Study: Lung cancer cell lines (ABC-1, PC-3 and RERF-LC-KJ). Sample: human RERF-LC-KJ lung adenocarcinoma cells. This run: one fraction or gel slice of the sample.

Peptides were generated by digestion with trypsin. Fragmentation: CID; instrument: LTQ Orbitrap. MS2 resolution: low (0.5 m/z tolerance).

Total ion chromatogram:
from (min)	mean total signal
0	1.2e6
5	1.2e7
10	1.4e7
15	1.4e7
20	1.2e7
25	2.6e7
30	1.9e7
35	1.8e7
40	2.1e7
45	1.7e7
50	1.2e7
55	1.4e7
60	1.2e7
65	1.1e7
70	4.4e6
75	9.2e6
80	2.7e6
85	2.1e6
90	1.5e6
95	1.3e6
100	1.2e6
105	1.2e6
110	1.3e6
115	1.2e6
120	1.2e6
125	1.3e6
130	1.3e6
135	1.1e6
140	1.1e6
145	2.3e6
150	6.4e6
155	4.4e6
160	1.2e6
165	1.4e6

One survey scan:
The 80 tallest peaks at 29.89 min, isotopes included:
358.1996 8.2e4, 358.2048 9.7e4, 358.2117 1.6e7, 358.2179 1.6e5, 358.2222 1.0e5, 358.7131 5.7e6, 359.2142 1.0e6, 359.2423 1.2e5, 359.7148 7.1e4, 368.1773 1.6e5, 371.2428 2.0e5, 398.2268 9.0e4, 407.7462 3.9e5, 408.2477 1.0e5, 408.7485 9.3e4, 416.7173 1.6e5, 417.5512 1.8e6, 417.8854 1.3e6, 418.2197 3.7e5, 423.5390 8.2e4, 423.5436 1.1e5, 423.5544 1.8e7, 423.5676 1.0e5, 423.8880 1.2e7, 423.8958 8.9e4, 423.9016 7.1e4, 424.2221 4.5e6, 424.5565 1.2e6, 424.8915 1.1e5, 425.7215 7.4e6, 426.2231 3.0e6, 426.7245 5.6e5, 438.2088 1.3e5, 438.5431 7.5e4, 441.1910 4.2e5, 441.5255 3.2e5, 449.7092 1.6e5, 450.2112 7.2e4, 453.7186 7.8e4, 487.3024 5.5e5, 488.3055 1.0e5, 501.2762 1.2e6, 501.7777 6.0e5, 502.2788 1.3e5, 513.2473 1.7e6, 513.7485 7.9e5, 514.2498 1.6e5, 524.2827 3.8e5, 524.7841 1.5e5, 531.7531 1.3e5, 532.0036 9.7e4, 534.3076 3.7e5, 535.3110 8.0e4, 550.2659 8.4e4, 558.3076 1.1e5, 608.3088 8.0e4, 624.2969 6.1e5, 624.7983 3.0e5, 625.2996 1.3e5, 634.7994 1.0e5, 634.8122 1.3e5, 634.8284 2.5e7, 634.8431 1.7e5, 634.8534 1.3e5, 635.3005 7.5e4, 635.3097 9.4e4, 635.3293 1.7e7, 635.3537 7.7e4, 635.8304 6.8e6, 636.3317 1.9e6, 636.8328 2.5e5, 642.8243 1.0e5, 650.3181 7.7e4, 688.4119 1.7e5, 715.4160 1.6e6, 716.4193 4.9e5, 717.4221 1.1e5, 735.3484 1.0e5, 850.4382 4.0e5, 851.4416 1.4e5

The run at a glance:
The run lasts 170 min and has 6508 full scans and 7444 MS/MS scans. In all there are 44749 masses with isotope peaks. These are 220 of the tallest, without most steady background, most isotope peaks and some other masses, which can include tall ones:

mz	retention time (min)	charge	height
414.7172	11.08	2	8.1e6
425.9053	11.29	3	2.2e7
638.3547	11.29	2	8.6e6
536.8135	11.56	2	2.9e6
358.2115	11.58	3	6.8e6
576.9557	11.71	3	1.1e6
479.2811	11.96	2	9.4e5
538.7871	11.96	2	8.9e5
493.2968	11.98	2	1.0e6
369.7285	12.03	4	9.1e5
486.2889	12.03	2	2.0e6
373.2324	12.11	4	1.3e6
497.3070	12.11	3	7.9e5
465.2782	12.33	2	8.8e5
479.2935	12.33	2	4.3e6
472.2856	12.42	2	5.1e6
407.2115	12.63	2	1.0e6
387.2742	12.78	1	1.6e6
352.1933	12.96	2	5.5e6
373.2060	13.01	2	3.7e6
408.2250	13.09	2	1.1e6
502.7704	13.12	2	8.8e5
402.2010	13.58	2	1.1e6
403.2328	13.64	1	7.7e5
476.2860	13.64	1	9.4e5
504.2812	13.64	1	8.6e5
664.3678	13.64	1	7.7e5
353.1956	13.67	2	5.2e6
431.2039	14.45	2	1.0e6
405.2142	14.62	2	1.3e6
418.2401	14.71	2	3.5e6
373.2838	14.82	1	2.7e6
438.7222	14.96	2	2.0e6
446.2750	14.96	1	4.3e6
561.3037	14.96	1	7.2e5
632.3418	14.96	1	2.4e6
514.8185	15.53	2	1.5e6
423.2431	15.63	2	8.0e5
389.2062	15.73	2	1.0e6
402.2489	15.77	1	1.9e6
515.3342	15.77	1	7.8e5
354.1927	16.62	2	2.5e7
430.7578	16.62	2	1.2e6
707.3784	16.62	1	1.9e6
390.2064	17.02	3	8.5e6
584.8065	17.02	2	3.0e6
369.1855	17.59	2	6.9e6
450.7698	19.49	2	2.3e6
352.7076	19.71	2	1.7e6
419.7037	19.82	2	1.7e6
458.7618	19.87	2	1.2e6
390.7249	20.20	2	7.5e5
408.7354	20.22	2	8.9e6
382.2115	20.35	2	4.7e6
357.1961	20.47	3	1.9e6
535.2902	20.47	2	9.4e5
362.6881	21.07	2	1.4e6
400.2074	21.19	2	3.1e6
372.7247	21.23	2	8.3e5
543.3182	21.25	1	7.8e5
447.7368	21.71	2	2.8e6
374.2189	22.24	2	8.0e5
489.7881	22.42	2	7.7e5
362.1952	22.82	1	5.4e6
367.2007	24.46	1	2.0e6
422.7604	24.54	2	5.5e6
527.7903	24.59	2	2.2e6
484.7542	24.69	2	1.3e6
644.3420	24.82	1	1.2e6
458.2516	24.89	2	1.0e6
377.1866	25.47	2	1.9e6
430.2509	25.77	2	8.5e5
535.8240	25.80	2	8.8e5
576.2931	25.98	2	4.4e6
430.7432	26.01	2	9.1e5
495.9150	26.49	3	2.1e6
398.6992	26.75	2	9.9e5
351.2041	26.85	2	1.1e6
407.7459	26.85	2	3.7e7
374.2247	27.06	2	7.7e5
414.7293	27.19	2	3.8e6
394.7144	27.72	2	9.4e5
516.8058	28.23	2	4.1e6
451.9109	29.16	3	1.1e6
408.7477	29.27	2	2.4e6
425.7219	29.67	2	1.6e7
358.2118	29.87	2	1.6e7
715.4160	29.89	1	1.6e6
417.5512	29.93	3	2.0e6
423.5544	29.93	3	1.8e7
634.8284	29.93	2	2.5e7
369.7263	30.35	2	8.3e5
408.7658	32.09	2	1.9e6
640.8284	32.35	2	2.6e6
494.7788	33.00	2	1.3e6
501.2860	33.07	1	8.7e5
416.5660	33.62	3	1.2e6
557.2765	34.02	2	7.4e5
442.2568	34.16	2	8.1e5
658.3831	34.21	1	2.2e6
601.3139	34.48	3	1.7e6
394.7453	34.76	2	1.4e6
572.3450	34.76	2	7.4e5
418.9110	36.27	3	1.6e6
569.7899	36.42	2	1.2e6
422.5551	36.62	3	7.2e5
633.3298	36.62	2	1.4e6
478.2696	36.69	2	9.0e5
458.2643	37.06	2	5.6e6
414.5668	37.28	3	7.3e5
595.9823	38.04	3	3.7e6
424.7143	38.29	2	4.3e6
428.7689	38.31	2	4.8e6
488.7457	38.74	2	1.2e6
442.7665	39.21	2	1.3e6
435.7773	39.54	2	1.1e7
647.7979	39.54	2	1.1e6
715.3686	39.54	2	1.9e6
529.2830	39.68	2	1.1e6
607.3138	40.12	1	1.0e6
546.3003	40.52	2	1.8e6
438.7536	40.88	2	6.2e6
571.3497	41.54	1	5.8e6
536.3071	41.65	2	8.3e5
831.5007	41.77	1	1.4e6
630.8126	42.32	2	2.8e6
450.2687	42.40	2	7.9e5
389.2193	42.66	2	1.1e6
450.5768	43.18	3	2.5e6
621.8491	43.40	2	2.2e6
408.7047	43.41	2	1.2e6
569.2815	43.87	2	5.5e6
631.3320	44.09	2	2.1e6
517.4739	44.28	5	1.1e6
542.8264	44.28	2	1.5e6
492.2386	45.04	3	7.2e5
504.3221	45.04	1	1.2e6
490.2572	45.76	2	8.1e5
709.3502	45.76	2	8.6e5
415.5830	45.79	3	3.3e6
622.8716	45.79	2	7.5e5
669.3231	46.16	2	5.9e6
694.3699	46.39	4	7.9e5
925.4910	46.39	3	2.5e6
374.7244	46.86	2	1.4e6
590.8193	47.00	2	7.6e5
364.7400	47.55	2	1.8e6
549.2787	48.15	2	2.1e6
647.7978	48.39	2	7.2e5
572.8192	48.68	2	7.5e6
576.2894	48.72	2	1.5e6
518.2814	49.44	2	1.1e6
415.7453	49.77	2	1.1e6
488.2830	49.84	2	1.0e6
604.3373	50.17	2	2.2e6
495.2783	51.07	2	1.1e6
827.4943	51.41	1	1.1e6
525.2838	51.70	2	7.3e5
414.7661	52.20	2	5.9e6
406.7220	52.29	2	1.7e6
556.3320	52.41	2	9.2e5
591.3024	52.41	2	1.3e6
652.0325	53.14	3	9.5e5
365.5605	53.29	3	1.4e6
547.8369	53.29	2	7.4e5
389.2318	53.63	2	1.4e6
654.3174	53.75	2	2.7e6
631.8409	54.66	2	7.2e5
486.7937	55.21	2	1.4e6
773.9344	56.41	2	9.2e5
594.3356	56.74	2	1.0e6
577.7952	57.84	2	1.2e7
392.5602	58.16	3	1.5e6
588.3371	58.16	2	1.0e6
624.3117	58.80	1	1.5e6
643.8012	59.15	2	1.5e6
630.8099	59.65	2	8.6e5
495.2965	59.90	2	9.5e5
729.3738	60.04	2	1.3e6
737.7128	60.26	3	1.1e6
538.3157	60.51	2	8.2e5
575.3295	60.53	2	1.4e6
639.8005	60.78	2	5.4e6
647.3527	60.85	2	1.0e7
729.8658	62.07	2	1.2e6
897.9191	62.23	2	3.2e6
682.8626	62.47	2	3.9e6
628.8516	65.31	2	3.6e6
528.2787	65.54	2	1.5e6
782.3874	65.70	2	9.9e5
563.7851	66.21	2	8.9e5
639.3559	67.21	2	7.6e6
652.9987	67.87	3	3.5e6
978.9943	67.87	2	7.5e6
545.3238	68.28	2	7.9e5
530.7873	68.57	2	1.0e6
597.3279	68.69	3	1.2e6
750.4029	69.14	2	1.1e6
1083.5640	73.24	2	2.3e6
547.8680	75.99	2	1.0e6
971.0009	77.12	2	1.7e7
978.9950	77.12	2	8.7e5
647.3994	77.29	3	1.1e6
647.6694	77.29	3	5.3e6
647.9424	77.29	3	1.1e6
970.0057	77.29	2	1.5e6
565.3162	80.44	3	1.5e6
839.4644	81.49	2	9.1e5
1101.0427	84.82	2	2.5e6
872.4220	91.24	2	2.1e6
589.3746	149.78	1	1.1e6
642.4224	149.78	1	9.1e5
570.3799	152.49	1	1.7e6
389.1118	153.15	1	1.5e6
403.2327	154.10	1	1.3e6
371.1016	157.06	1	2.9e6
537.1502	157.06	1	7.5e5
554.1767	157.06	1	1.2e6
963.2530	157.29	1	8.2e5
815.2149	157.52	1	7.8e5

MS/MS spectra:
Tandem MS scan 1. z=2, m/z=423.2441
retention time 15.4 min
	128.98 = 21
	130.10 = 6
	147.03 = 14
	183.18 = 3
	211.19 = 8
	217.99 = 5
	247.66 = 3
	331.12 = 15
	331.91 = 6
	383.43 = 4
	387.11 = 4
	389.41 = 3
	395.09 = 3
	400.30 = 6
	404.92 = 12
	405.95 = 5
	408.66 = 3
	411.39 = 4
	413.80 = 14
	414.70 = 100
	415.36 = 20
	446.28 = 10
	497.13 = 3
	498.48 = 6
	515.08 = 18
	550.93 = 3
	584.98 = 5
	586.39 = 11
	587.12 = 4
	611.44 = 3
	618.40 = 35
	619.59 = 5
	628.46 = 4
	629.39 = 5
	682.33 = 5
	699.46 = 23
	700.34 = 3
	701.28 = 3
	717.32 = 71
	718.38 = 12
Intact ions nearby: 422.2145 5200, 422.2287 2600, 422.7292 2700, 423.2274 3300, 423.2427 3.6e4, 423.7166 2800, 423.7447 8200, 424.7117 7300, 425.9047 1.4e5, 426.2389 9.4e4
Candidate: KVGDDIAK
How sure: very high, 99%
Protein: Large ribosomal subunit protein uL11 (RPL12, P30050)
Identified fragments: 128.98 -> y1-H2O; 147.03 -> y1; 211.19 -> b2-NH3; 217.99 -> y2; 331.12 -> y3; 400.30 -> b4; 446.28 -> y4; 497.13 -> b5-H2O; 515.08 -> b5; 618.40 -> y6; 619.59 -> y6 M+1; 628.46 -> b6; 682.33 -> b7-NH3; 699.46 -> b7; 717.32 -> y7; 718.38 -> y7 M+1

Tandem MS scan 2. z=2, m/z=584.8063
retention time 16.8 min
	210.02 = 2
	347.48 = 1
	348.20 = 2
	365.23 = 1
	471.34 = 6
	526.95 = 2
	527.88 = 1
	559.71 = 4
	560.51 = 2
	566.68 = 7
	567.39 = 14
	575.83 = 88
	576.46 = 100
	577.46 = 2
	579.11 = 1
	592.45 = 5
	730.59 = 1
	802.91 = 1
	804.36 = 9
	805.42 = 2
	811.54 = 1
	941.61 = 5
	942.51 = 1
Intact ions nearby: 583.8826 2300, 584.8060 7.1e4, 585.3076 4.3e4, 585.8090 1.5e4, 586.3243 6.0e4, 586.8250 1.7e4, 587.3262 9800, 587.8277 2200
Candidate: QVHPDTGISSK
How sure: high, 90%
Protein: Histone H2B type 1-D (H2BC5, P58876) (or a close relative)
Identified fragments: 210.02 -> b2-H2O; 348.20 -> b3-NH3; 471.34 -> y9(2+); 575.83 -> precursor-H2O(2+); 592.45 -> y6; 804.36 -> y8; 805.42 -> y8 M+1; 941.61 -> y9; 942.51 -> y9 M+1

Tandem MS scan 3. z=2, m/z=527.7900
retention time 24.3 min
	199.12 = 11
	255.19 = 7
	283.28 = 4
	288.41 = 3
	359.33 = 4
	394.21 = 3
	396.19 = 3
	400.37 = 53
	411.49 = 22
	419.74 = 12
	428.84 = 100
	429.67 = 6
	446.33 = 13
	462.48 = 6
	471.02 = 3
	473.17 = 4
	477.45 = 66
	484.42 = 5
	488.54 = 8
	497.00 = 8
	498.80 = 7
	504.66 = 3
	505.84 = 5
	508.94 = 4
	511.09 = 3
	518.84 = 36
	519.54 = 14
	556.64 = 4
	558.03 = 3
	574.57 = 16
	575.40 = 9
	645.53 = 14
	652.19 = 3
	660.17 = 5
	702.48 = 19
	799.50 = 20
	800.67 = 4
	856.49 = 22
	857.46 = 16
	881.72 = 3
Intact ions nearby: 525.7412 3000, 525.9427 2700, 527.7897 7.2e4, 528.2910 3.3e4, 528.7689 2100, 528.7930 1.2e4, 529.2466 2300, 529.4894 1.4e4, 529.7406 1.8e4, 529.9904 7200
Candidate: TPGPGAQSALR
How sure: very high, 99%
Protein: Small ribosomal subunit protein uS11 (RPS14, P62263)
Identified fragments: 199.12 -> b2; 359.33 -> y3; 400.37 -> y8(2+); 419.74 -> y9-H2O(2+); 428.84 -> y9(2+); 446.33 -> y4; 477.45 -> y10(2+); 518.84 -> precursor-H2O(2+); 574.57 -> y5; 645.53 -> y6; 702.48 -> y7; 799.50 -> y8; 800.67 -> y8 M+1; 856.49 -> y9; 857.46 -> y9 M+1

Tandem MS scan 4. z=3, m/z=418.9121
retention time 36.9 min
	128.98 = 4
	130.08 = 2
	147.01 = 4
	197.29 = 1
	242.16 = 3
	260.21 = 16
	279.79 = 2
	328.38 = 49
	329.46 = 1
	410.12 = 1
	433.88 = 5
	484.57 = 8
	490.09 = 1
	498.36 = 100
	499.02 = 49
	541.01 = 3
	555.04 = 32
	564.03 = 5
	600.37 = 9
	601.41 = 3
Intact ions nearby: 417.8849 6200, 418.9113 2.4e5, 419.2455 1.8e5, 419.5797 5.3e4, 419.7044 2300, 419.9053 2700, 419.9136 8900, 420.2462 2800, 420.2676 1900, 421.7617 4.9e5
Candidate: [Gln->pyro-Glu]-QFQVLDAPLLK
How sure: high, 95%
Protein: Unconventional myosin-XVIIIb (MYO18B, Q8IUG5)
Identified fragments: 128.98 -> y1-H2O; 147.01 -> y1; 260.21 -> y2; 328.38 -> y6(2+); 498.36 -> b9(2+); 499.02 -> y9(2+); 555.04 -> b10(2+)

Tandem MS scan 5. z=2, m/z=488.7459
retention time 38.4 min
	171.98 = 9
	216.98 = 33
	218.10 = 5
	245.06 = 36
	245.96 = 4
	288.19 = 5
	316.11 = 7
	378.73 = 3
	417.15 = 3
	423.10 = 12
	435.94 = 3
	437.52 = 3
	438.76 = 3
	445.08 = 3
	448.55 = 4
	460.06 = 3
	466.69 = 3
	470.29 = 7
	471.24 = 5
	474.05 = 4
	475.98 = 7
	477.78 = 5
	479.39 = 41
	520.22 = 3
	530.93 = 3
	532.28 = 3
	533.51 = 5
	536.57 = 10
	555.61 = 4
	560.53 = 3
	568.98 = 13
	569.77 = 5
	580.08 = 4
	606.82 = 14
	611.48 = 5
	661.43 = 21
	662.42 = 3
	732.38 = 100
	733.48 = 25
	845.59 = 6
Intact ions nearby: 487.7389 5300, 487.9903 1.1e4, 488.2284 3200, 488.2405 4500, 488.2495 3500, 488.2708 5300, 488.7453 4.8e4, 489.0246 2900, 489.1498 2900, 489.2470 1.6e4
Candidate: MLAEDELR
How sure: very high, 99%
Protein: ADP-ribosylation factor 1 (ARF1, P84077) (or a close relative)
Identified fragments: 216.98 -> a2; 245.06 -> b2; 316.11 -> b3; 423.10 -> y7(2+); 445.08 -> b4; 479.39 -> precursor-H2O(2+); 661.43 -> y5; 662.42 -> y5 M+1; 732.38 -> y6; 733.48 -> y6 M+1; 845.59 -> y7

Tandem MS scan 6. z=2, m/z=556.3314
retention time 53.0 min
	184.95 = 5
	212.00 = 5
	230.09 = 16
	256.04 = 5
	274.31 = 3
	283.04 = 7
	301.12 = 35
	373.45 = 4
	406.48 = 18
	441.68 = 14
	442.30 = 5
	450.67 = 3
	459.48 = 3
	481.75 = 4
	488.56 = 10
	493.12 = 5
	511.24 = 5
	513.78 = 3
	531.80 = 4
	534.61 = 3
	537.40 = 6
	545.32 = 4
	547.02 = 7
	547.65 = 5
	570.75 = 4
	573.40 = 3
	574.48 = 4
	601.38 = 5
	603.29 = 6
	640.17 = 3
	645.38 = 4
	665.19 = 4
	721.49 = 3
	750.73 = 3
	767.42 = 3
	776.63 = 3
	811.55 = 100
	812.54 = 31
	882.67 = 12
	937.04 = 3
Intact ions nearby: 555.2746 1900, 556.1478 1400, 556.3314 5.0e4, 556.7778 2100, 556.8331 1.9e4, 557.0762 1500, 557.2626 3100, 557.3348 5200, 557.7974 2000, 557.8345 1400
Candidate: TGAAPIIDVVR
How sure: very high, 99%
Protein: Large ribosomal subunit protein uL15 (RPL27A, P46776)
Identified fragments: 212.00 -> b3-H2O; 230.09 -> b3; 274.31 -> y2; 283.04 -> b4-H2O; 301.12 -> b4; 373.45 -> y3; 406.48 -> y7(2+); 441.68 -> y8(2+); 488.56 -> y4; 511.24 -> b6; 601.38 -> y5; 721.49 -> b8-H2O; 811.55 -> y7; 812.54 -> y7 M+1; 882.67 -> y8

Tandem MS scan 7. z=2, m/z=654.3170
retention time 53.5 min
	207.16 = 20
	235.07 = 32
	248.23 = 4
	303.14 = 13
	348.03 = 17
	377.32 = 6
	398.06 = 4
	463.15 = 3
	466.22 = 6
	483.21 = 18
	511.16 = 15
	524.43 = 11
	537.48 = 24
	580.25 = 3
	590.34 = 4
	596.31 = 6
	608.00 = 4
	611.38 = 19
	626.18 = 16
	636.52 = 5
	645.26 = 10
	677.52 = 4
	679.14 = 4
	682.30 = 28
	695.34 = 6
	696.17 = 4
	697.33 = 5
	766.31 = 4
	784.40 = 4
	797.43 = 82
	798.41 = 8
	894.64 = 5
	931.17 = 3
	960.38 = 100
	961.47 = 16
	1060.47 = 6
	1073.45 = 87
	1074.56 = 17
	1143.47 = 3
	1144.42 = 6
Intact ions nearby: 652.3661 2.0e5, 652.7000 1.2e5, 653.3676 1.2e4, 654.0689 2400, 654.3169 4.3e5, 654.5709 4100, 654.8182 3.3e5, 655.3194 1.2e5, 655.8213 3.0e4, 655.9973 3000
Candidate: YALYDASFETK
How sure: very high, 99%
Protein: Destrin (DSTN, P60981)
Identified fragments: 207.16 -> a2; 235.07 -> b2; 248.23 -> y2; 348.03 -> b3; 377.32 -> y3; 483.21 -> a4; 511.16 -> b4; 524.43 -> y4; 537.48 -> y9(2+); 611.38 -> y5; 626.18 -> b5; 645.26 -> precursor-H2O(2+); 679.14 -> b6-H2O; 682.30 -> y6; 697.33 -> b6; 766.31 -> b7-H2O; 784.40 -> b7; 797.43 -> y7; 798.41 -> y7 M+1; 960.38 -> y8; 961.47 -> y8 M+1; 1060.47 -> b9; 1073.45 -> y9; 1074.56 -> y9 M+1; 1143.47 -> b10-H2O; 1144.42 -> y10

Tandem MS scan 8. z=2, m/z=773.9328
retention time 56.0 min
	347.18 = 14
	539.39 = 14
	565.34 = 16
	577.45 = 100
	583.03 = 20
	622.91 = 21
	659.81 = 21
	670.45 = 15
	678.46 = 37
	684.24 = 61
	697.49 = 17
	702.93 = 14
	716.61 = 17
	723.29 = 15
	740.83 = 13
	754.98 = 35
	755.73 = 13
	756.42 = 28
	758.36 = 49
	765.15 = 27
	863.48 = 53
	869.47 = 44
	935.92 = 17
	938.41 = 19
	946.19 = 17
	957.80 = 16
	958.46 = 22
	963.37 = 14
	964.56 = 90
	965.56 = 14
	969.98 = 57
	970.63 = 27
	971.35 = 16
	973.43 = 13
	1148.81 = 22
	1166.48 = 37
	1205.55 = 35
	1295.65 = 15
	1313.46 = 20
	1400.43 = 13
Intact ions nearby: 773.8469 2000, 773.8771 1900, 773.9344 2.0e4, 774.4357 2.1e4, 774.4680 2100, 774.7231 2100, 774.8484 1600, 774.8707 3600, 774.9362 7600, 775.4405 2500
Candidate: VLEQLTGQTPVFSK
How sure: very high, 99%
Protein: Large ribosomal subunit protein uL5 (RPL11, P62913)
Identified fragments: 539.39 -> y10(2+); 565.34 -> b5-H2O; 577.45 -> y5; 678.46 -> y6; 684.24 -> b6; 723.29 -> b7-H2O; 765.15 -> precursor-H2O(2+); 863.48 -> y8; 869.47 -> b8; 964.56 -> y9; 965.56 -> y9 M+1; 970.63 -> b9; 1166.48 -> b11; 1205.55 -> y11; 1295.65 -> b12-H2O; 1313.46 -> b12

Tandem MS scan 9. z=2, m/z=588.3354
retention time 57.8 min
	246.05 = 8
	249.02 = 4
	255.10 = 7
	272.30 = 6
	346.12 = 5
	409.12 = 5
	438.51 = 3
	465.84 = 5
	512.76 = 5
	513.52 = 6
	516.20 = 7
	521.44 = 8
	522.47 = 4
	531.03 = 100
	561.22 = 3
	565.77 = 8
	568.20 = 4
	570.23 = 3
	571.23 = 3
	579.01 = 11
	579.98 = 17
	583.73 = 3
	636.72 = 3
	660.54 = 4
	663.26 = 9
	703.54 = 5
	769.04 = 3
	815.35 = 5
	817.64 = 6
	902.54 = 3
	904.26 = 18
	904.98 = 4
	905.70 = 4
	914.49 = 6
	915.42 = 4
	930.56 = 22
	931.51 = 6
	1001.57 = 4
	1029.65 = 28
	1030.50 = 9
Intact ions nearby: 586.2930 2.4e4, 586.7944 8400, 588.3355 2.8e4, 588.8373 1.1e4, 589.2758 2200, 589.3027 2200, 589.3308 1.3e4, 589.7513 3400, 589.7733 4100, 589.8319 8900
Candidate: DRPFFPGLVK
How sure: very high, 98%
Protein: Nucleoside diphosphate kinase B (NME2, P22392) (or a close relative)
Identified fragments: 246.05 -> y2; 255.10 -> b2-NH3; 272.30 -> b2; 513.52 -> y5; 516.20 -> b4; 531.03 -> y9(2+); 660.54 -> y6; 663.26 -> b5; 817.64 -> b7; 902.54 -> a8; 904.26 -> y8; 930.56 -> b8; 931.51 -> b8 M+1; 1029.65 -> b9; 1030.50 -> b9 M+1

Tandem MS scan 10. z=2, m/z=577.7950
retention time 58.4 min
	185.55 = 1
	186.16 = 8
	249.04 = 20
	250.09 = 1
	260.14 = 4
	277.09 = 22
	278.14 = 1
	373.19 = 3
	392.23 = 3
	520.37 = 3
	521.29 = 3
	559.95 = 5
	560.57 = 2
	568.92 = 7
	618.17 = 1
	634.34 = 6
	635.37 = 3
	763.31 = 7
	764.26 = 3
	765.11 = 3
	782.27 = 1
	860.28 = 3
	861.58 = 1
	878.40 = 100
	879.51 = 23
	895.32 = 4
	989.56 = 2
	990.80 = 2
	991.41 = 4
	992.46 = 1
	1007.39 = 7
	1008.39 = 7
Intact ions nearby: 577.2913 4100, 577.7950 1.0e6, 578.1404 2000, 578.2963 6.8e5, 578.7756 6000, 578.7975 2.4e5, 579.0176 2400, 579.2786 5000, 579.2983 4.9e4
Candidate: FEDENFILK
How sure: very high, 99%
Protein: Peptidyl-prolyl cis-trans isomerase A (PPIA, P62937)
Identified fragments: 249.04 -> a2; 260.14 -> y2; 277.09 -> b2; 373.19 -> y3; 392.23 -> b3; 520.37 -> y4; 568.92 -> precursor-H2O(2+); 618.17 -> b5-NH3; 634.34 -> y5; 635.37 -> y5 M+1; 763.31 -> y6; 765.11 -> b6-NH3; 782.27 -> b6; 878.40 -> y7; 879.51 -> y7 M+1; 895.32 -> b7; 991.41 -> b8-NH3; 992.46 -> b8-NH3 M+1; 1007.39 -> y8; 1008.39 -> b8

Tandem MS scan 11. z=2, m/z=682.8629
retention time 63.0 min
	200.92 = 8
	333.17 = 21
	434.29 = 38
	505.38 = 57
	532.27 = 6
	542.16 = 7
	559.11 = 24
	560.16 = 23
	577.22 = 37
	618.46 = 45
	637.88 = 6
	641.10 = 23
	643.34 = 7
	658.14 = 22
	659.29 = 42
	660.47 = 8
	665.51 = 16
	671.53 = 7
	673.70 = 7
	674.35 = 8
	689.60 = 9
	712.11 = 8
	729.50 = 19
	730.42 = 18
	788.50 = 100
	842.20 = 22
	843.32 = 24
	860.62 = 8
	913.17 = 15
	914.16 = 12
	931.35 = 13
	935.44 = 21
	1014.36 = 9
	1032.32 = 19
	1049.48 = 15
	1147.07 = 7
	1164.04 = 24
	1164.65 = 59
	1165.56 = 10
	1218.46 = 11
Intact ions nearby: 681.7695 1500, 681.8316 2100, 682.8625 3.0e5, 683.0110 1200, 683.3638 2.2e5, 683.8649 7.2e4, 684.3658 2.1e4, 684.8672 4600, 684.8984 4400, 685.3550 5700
Candidate: TVDNFVALATGEK
How sure: very high, 99%
Protein: Peptidyl-prolyl cis-trans isomerase B (PPIB, P23284)
Identified fragments: 200.92 -> b2; 333.17 -> y3; 434.29 -> y4; 505.38 -> y5; 559.11 -> b5-H2O; 577.22 -> b5; 618.46 -> y6; 658.14 -> b6-H2O; 659.29 -> b6-NH3; 660.47 -> b6-NH3 M+1; 671.53 -> y7-H2O; 673.70 -> precursor-H2O(2+); 689.60 -> y7; 729.50 -> b7-H2O; 788.50 -> y8; 843.32 -> b8-NH3; 860.62 -> b8; 931.35 -> b9; 935.44 -> y9; 1014.36 -> b10-H2O; 1032.32 -> b10; 1049.48 -> y10; 1164.65 -> y11; 1165.56 -> y11 M+1; 1218.46 -> b12

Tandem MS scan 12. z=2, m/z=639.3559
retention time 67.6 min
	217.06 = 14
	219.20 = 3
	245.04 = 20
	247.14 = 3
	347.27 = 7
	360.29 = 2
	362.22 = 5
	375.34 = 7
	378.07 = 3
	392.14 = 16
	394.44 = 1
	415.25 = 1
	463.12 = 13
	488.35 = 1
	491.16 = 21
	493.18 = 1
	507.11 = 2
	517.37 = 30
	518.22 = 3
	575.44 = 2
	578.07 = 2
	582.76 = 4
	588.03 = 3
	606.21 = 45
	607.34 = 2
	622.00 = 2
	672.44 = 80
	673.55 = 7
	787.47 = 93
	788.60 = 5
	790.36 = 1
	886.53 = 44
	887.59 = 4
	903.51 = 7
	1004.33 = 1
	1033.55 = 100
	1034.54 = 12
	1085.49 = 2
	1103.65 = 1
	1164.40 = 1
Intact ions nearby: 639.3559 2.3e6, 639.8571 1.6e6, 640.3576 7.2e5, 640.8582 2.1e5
Candidate: IMFVDPSLTVR
How sure: very high, 99%
Protein: Anterior gradient protein 2 homolog (AGR2, O95994) (or a close relative)
Identified fragments: 217.06 -> a2; 245.04 -> b2; 375.34 -> y3; 392.14 -> b3; 463.12 -> a4; 488.35 -> y4; 491.16 -> b4; 517.37 -> y9(2+); 575.44 -> y5; 582.76 -> y10(2+); 606.21 -> b5; 607.34 -> b5 M+1; 672.44 -> y6; 673.55 -> y6 M+1; 787.47 -> y7; 788.60 -> y7 M+1; 790.36 -> b7; 886.53 -> y8; 887.59 -> y8 M+1; 903.51 -> b8; 1033.55 -> y9; 1034.54 -> y9 M+1; 1103.65 -> b10

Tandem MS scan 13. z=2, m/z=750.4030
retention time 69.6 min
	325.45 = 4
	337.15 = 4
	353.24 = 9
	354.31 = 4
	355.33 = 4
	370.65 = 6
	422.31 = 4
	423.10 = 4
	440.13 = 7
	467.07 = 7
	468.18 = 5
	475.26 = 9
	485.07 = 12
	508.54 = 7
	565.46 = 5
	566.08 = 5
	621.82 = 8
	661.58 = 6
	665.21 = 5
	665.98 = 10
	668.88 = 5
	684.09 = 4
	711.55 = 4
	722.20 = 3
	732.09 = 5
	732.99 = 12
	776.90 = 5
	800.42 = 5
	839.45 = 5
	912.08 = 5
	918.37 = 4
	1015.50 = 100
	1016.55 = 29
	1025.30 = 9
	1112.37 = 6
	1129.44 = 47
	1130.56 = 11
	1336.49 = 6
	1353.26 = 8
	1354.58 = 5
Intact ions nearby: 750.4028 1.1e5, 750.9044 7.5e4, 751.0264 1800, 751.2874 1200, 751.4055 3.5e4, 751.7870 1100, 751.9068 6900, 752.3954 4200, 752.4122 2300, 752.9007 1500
Candidate: GISLNPEQWSQLK
How sure: very high, 99%
Protein: Activated RNA polymerase II transcriptional coactivator p15 (SUB1, P53999)
Identified fragments: 353.24 -> b4-H2O; 467.07 -> b5-H2O; 475.26 -> y4; 485.07 -> b5; 621.82 -> y10(2+); 665.21 -> y11(2+); 839.45 -> b8; 918.37 -> y7; 1015.50 -> y8; 1016.55 -> y8 M+1; 1025.30 -> b9; 1129.44 -> y9; 1130.56 -> y9 M+1; 1336.49 -> b12-NH3

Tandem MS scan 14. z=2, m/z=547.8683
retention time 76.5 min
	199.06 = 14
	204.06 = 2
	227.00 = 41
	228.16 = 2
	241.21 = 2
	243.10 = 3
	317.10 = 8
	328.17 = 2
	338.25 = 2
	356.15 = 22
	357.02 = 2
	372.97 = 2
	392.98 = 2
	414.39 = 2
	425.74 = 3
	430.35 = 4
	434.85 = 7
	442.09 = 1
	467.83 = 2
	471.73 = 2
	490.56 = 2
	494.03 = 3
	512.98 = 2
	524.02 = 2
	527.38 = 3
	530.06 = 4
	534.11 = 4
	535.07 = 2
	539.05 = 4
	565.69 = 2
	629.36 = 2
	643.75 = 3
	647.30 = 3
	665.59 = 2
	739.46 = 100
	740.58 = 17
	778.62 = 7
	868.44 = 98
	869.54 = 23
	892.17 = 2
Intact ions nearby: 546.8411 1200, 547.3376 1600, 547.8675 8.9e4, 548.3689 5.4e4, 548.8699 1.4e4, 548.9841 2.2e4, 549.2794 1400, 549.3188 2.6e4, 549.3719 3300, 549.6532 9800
Candidate: LLEPVLLLGK
How sure: very high, 99%
Protein: Small ribosomal subunit protein uS9 (RPS16, P62249)
Identified fragments: 199.06 -> a2; 204.06 -> y2; 227.00 -> b2; 317.10 -> y3; 356.15 -> b3; 357.02 -> b3 M+1; 430.35 -> y4; 434.85 -> y8(2+); 647.30 -> b6-H2O; 739.46 -> y7; 740.58 -> y7 M+1; 778.62 -> b7; 868.44 -> y8; 869.54 -> y8 M+1

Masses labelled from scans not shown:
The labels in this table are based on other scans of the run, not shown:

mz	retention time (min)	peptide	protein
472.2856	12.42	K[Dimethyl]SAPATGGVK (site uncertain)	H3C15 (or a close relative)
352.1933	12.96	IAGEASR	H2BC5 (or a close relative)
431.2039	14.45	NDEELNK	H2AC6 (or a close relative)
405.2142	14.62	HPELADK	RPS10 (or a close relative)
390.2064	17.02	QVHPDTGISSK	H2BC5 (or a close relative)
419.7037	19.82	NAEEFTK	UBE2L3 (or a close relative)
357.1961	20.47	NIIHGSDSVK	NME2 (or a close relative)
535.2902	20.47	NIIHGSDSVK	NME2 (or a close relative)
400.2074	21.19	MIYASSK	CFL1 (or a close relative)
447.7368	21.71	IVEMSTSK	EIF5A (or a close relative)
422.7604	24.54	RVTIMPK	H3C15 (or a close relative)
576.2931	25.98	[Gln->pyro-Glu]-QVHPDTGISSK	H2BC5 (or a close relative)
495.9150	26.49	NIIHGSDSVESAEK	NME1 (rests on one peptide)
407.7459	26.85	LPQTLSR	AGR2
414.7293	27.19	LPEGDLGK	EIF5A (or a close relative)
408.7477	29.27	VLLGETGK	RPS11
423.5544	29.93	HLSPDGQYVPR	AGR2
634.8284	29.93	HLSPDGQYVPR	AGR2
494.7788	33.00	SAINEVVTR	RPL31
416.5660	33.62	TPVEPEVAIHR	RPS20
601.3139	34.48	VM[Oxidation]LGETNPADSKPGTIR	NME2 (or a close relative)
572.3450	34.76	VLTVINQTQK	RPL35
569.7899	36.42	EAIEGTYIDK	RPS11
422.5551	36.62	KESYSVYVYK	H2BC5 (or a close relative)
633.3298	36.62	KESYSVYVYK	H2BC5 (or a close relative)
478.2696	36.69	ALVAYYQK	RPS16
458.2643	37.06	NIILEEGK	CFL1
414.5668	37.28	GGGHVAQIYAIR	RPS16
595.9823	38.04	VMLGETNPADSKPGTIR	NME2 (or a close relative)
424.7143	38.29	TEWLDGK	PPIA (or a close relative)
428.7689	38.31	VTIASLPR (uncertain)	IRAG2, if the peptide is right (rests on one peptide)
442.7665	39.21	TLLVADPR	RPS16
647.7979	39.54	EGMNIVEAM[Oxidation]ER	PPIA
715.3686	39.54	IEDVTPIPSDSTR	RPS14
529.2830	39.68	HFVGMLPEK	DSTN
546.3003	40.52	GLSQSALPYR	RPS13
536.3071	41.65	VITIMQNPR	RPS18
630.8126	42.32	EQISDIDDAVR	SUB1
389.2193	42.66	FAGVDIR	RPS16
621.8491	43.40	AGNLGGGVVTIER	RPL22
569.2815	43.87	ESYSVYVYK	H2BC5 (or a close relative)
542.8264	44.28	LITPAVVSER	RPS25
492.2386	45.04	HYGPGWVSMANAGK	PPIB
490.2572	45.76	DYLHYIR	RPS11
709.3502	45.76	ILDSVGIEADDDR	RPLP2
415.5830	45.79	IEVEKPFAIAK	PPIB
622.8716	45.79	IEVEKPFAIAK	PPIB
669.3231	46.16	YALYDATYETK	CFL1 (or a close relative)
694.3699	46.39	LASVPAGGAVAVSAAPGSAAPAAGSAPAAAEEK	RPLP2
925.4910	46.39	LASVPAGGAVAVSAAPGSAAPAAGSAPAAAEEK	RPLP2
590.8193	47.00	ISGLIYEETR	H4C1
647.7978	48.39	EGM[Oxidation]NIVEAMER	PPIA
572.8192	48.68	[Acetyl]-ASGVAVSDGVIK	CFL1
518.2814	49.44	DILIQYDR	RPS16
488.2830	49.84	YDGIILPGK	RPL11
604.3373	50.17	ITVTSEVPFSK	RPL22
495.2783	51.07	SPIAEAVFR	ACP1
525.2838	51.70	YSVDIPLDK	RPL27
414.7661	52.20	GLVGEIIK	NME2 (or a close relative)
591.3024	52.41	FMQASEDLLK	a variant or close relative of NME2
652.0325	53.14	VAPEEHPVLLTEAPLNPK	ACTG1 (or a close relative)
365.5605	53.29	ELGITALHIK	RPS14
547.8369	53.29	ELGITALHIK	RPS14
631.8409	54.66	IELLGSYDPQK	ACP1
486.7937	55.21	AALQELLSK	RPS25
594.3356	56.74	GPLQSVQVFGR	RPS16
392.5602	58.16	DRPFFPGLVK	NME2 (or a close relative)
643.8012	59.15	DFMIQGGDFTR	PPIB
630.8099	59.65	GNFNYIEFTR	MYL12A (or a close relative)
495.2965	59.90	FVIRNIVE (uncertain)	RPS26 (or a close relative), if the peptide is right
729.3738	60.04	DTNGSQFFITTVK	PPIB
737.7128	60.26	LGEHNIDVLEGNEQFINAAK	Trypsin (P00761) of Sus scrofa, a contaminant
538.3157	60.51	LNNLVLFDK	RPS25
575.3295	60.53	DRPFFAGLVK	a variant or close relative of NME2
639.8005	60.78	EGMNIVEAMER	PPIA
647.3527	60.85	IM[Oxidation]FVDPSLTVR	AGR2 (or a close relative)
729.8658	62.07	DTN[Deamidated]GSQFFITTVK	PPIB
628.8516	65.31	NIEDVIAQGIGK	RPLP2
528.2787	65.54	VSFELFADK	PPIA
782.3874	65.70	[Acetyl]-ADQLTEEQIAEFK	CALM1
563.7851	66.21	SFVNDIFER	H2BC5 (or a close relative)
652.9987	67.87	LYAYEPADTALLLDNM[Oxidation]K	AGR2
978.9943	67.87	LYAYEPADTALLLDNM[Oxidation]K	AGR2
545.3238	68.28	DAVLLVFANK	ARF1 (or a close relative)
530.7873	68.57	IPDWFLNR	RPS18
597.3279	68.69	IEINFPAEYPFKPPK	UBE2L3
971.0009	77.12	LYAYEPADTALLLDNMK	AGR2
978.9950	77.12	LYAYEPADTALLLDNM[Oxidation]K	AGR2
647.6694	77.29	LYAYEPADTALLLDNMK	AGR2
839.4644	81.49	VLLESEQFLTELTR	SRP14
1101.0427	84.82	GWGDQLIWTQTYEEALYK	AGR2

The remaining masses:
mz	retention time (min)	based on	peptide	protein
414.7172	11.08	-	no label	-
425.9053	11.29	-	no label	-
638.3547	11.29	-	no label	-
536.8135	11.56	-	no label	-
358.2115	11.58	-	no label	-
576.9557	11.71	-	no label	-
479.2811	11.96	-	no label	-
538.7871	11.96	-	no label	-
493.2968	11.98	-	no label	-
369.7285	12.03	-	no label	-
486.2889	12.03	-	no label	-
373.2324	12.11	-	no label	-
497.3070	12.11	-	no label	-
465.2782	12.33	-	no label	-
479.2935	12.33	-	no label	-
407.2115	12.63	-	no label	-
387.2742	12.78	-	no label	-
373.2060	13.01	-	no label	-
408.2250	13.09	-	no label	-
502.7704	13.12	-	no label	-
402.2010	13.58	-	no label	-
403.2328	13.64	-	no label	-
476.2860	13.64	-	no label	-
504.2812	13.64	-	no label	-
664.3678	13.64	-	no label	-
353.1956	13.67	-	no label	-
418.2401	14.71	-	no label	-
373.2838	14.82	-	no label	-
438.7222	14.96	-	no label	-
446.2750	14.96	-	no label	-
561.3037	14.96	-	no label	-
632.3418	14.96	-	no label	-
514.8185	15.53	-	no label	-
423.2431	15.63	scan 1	KVGDDIAK	RPL12
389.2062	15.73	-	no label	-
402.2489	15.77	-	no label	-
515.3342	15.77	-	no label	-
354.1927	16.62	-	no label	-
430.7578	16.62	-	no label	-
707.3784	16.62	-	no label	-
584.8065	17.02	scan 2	QVHPDTGISSK	H2BC5 (or a close relative)
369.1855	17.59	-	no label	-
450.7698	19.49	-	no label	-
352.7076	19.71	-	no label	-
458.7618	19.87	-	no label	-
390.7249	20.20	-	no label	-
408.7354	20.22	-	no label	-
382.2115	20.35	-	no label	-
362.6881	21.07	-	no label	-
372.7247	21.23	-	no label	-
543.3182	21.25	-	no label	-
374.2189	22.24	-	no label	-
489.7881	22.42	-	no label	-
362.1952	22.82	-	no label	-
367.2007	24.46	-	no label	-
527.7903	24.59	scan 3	TPGPGAQSALR	RPS14
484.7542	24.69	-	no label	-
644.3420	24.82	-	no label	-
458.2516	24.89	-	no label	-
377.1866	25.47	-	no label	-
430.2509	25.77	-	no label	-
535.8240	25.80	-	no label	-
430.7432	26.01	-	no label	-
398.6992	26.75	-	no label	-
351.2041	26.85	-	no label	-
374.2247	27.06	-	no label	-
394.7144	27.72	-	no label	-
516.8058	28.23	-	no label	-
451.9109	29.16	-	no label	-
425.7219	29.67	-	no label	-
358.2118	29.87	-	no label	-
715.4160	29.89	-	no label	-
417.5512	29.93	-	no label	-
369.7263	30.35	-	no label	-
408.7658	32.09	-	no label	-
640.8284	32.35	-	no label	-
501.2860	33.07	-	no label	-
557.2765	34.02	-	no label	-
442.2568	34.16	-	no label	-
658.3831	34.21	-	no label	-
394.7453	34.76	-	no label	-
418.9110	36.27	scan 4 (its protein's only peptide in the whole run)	[Gln->pyro-Glu]-QFQVLDAPLLK	MYO18B (rests on one peptide)
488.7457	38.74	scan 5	MLAEDELR	ARF1 (or a close relative)
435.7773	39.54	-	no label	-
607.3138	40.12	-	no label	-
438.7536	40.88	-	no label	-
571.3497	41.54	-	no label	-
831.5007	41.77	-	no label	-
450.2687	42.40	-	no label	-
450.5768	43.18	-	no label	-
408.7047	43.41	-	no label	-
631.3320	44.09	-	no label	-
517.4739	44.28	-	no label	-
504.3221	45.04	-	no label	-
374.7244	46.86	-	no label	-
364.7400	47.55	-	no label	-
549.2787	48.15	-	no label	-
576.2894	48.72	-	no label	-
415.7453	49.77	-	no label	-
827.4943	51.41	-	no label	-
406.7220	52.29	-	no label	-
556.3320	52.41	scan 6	TGAAPIIDVVR	RPL27A
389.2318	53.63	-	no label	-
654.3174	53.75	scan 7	YALYDASFETK	DSTN
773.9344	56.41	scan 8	VLEQLTGQTPVFSK	RPL11
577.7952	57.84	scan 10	FEDENFILK	PPIA
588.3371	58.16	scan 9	DRPFFPGLVK	NME2 (or a close relative)
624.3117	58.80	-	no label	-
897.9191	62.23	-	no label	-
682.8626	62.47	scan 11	TVDNFVALATGEK	PPIB
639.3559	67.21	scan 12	IMFVDPSLTVR	AGR2 (or a close relative)
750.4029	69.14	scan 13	GISLNPEQWSQLK	SUB1
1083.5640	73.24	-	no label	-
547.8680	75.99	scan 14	LLEPVLLLGK	RPS16
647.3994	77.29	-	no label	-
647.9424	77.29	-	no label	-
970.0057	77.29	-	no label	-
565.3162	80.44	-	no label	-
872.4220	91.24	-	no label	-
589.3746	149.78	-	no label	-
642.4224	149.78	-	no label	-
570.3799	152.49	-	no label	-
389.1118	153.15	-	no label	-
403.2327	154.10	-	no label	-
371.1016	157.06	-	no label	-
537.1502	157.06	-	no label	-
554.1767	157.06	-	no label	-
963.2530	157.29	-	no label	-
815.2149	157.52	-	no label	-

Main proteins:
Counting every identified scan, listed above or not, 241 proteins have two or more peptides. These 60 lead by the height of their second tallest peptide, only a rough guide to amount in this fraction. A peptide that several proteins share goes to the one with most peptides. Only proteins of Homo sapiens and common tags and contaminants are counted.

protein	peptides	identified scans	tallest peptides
Anterior gradient protein 2 homolog (AGR2, O95994)	20	280	3.7e7 2.5e7 1.7e7
Histone H2B type 1-D (H2BC5, P58876) (or a close relative)	9	48	1.8e7 8.5e6 5.5e6
Cofilin-1 (CFL1, P23528)	15	41	7.5e6 5.9e6 5.6e6
Histone H3.2 (H3C15, Q71DI3) (or a close relative)	5	26	2.2e7 5.5e6 5.1e6
Peptidyl-prolyl cis-trans isomerase A (PPIA, P62937)	12	65	1.2e7 5.4e6 4.3e6
Nucleoside diphosphate kinase B (NME2, P22392) (or a close relative)	16	49	5.9e6 5.1e6 3.7e6
Peptidyl-prolyl cis-trans isomerase B (PPIB, P23284)	11	48	3.9e6 3.3e6 2.6e6
Eukaryotic translation initiation factor 5A-1 (EIF5A, P63241)	9	18	3.8e6 2.8e6 1.3e6
Large ribosomal subunit protein P2 (RPLP2, P05387)	12	33	3.6e6 2.5e6 8.6e5
Ubiquitin-conjugating enzyme E2 L3 (UBE2L3, P68036)	6	22	2.5e6 2.5e6 1.7e6
Large ribosomal subunit protein eL22 (RPL22, P35268)	3	11	2.2e6 2.2e6 4.2e4
Small ribosomal subunit protein uS11 (RPS14, P62263)	9	25	2.2e6 1.9e6 1.4e6
Histone H2A type 1-C (H2AC6, Q93077) (or a close relative)	6	12	2.8e6 1.9e6 1.0e6
Small ribosomal subunit protein uS15 (RPS13, P62277)	7	12	2.4e6 1.8e6 7.1e5
Small ribosomal subunit protein eS25 (RPS25, P62851)	5	14	1.5e6 1.4e6 8.2e5
Small ribosomal subunit protein eS10 (RPS10, P46783)	11	18	1.4e6 1.3e6 4.0e5
ADP-ribosylation factor 1 (ARF1, P84077) (or a close relative)	10	38	1.2e6 1.2e6 7.9e5
Small ribosomal subunit protein uS13 (RPS18, P62269)	9	22	1.2e6 1.2e6 1.0e6
Activated RNA polymerase II transcriptional coactivator p15 (SUB1, P53999)	6	18	2.8e6 1.2e6 1.1e6
Small ribosomal subunit protein uS17 (RPS11, P62280)	6	9	2.4e6 1.2e6 8.1e5
Small ribosomal subunit protein uS9 (RPS16, P62249)	10	21	1.3e6 1.1e6 1.1e6
Destrin (DSTN, P60981)	7	18	2.7e6 1.1e6 4.2e4
Trypsin (P00761, Sus scrofa), a common contaminant	5	15	7.3e6 1.1e6 9.7e5
Small ribosomal subunit protein eS26 (RPS26, P62854)	5	6	9.8e5 9.5e5 5.1e5
Large ribosomal subunit protein uL5 (RPL11, P62913)	3	7	1.0e6 9.2e5 1.8e4
Small ribosomal subunit protein uS10 (RPS20, P60866)	3	6	1.2e6 9.1e5 1.1e4
Ubiquitin-conjugating enzyme E2 variant 1 (UBE2V1, Q13404)	6	6	1.3e6 8.6e5 5.7e5
Myosin regulatory light chain 12A (MYL12A, P19105) (or a close relative)	9	19	8.6e5 8.3e5 5.8e5
Large ribosomal subunit protein uL11 (RPL12, P30050)	6	16	2.0e6 8.0e5 3.7e5
Low molecular weight phosphotyrosine protein phosphatase (ACP1, P24666)	5	11	1.1e6 7.2e5 5.3e5
Actin, cytoplasmic 2 (ACTG1, P63261) (or a close relative)	8	18	9.5e5 7.0e5 4.5e5
Calmodulin-1 (CALM1, P0DP23)	7	8	9.9e5 6.4e5 3.6e5
Large ribosomal subunit protein eL28 (RPL28, P46779)	6	9	8.2e5 6.2e5 3.6e5
Large ribosomal subunit protein eL31 (RPL31, P62899)	7	11	1.3e6 5.6e5 4.2e5
Large ribosomal subunit protein eL34 (RPL34, P49207)	3	4	1.2e6 5.6e5 9.2e4
Prothymosin alpha (PTMA, P06454)	6	9	1.3e6 4.9e5 4.2e5
Superoxide dismutase [Cu-Zn] (SOD1, P00441)	3	4	5.6e5 4.9e5 2.6e5
Large ribosomal subunit protein eL27 (RPL27, P61353)	6	8	7.3e5 4.7e5 3.1e5
Histone H4 (H4C1, P62805)	6	12	7.6e5 4.6e5 4.0e5
Stathmin (STMN1, P16949)	10	11	6.4e5 4.0e5 2.6e5
Actin-related protein 2/3 complex subunit 4 (ARPC4, P59998)	4	7	4.4e5 3.9e5 3.6e5
High mobility group protein HMG-I/HMG-Y (HMGA1, P17096)	4	6	4.7e5 3.9e5 3.0e5
Profilin-1 (PFN1, P07737)	5	8	5.2e5 3.6e5 1.8e5
Coatomer subunit zeta-1 (COPZ1, P61923)	4	7	3.9e5 3.4e5 7.4e4
Small ribosomal subunit protein uS8 (RPS15A, P62244)	3	4	3.8e5 3.4e5 2.5e5
Small ribosomal subunit protein eS19 (RPS19, P39019)	8	11	3.9e5 3.3e5 3.2e5
Translocon-associated protein subunit delta (SSR4, P51571)	4	6	4.3e5 3.2e5 2.0e5
Large ribosomal subunit protein uL15 (RPL27A, P46776)	4	5	9.2e5 3.2e5 7.0e4
NEDD8-conjugating enzyme Ubc12 (UBE2M, P61081)	6	6	3.3e5 3.0e5 2.7e5
Ubiquitin-conjugating enzyme E2 N (UBE2N, P61088)	5	6	4.3e5 3.0e5 3.8e4
Tubulin alpha-1B chain (TUBA1B, P68363) (or a close relative)	5	7	3.1e5 2.9e5 1.1e5
Small ribosomal subunit protein uS12 (RPS23, P62266)	4	5	3.9e5 2.9e5 2.5e5
Small ribosomal subunit protein eS17 (RPS17, P08708)	5	9	9.6e5 2.8e5 2.2e5
Peroxiredoxin-5, mitochondrial (PRDX5, P30044)	7	14	6.7e5 2.7e5 2.7e5
Signal recognition particle 14 kDa protein (SRP14, P37108)	6	8	9.1e5 2.7e5 1.4e5
Large ribosomal subunit protein eL32 (RPL32, P62910)	3	5	3.9e5 2.4e5 1.5e5
Keratin, type I cytoskeletal 19 (KRT19, P08727)	11	12	2.9e5 2.3e5 2.1e5
ADP-ribosylation factor 4 (ARF4, P18085)	5	7	3.7e5 2.3e5 1.3e5
Prefoldin subunit 2 (PFDN2, Q9UHV9)	5	9	7.0e5 2.1e5 1.4e5
Eukaryotic translation elongation factor 1 epsilon-1 (EEF1E1, O43324)	7	7	2.5e5 2.1e5 1.6e5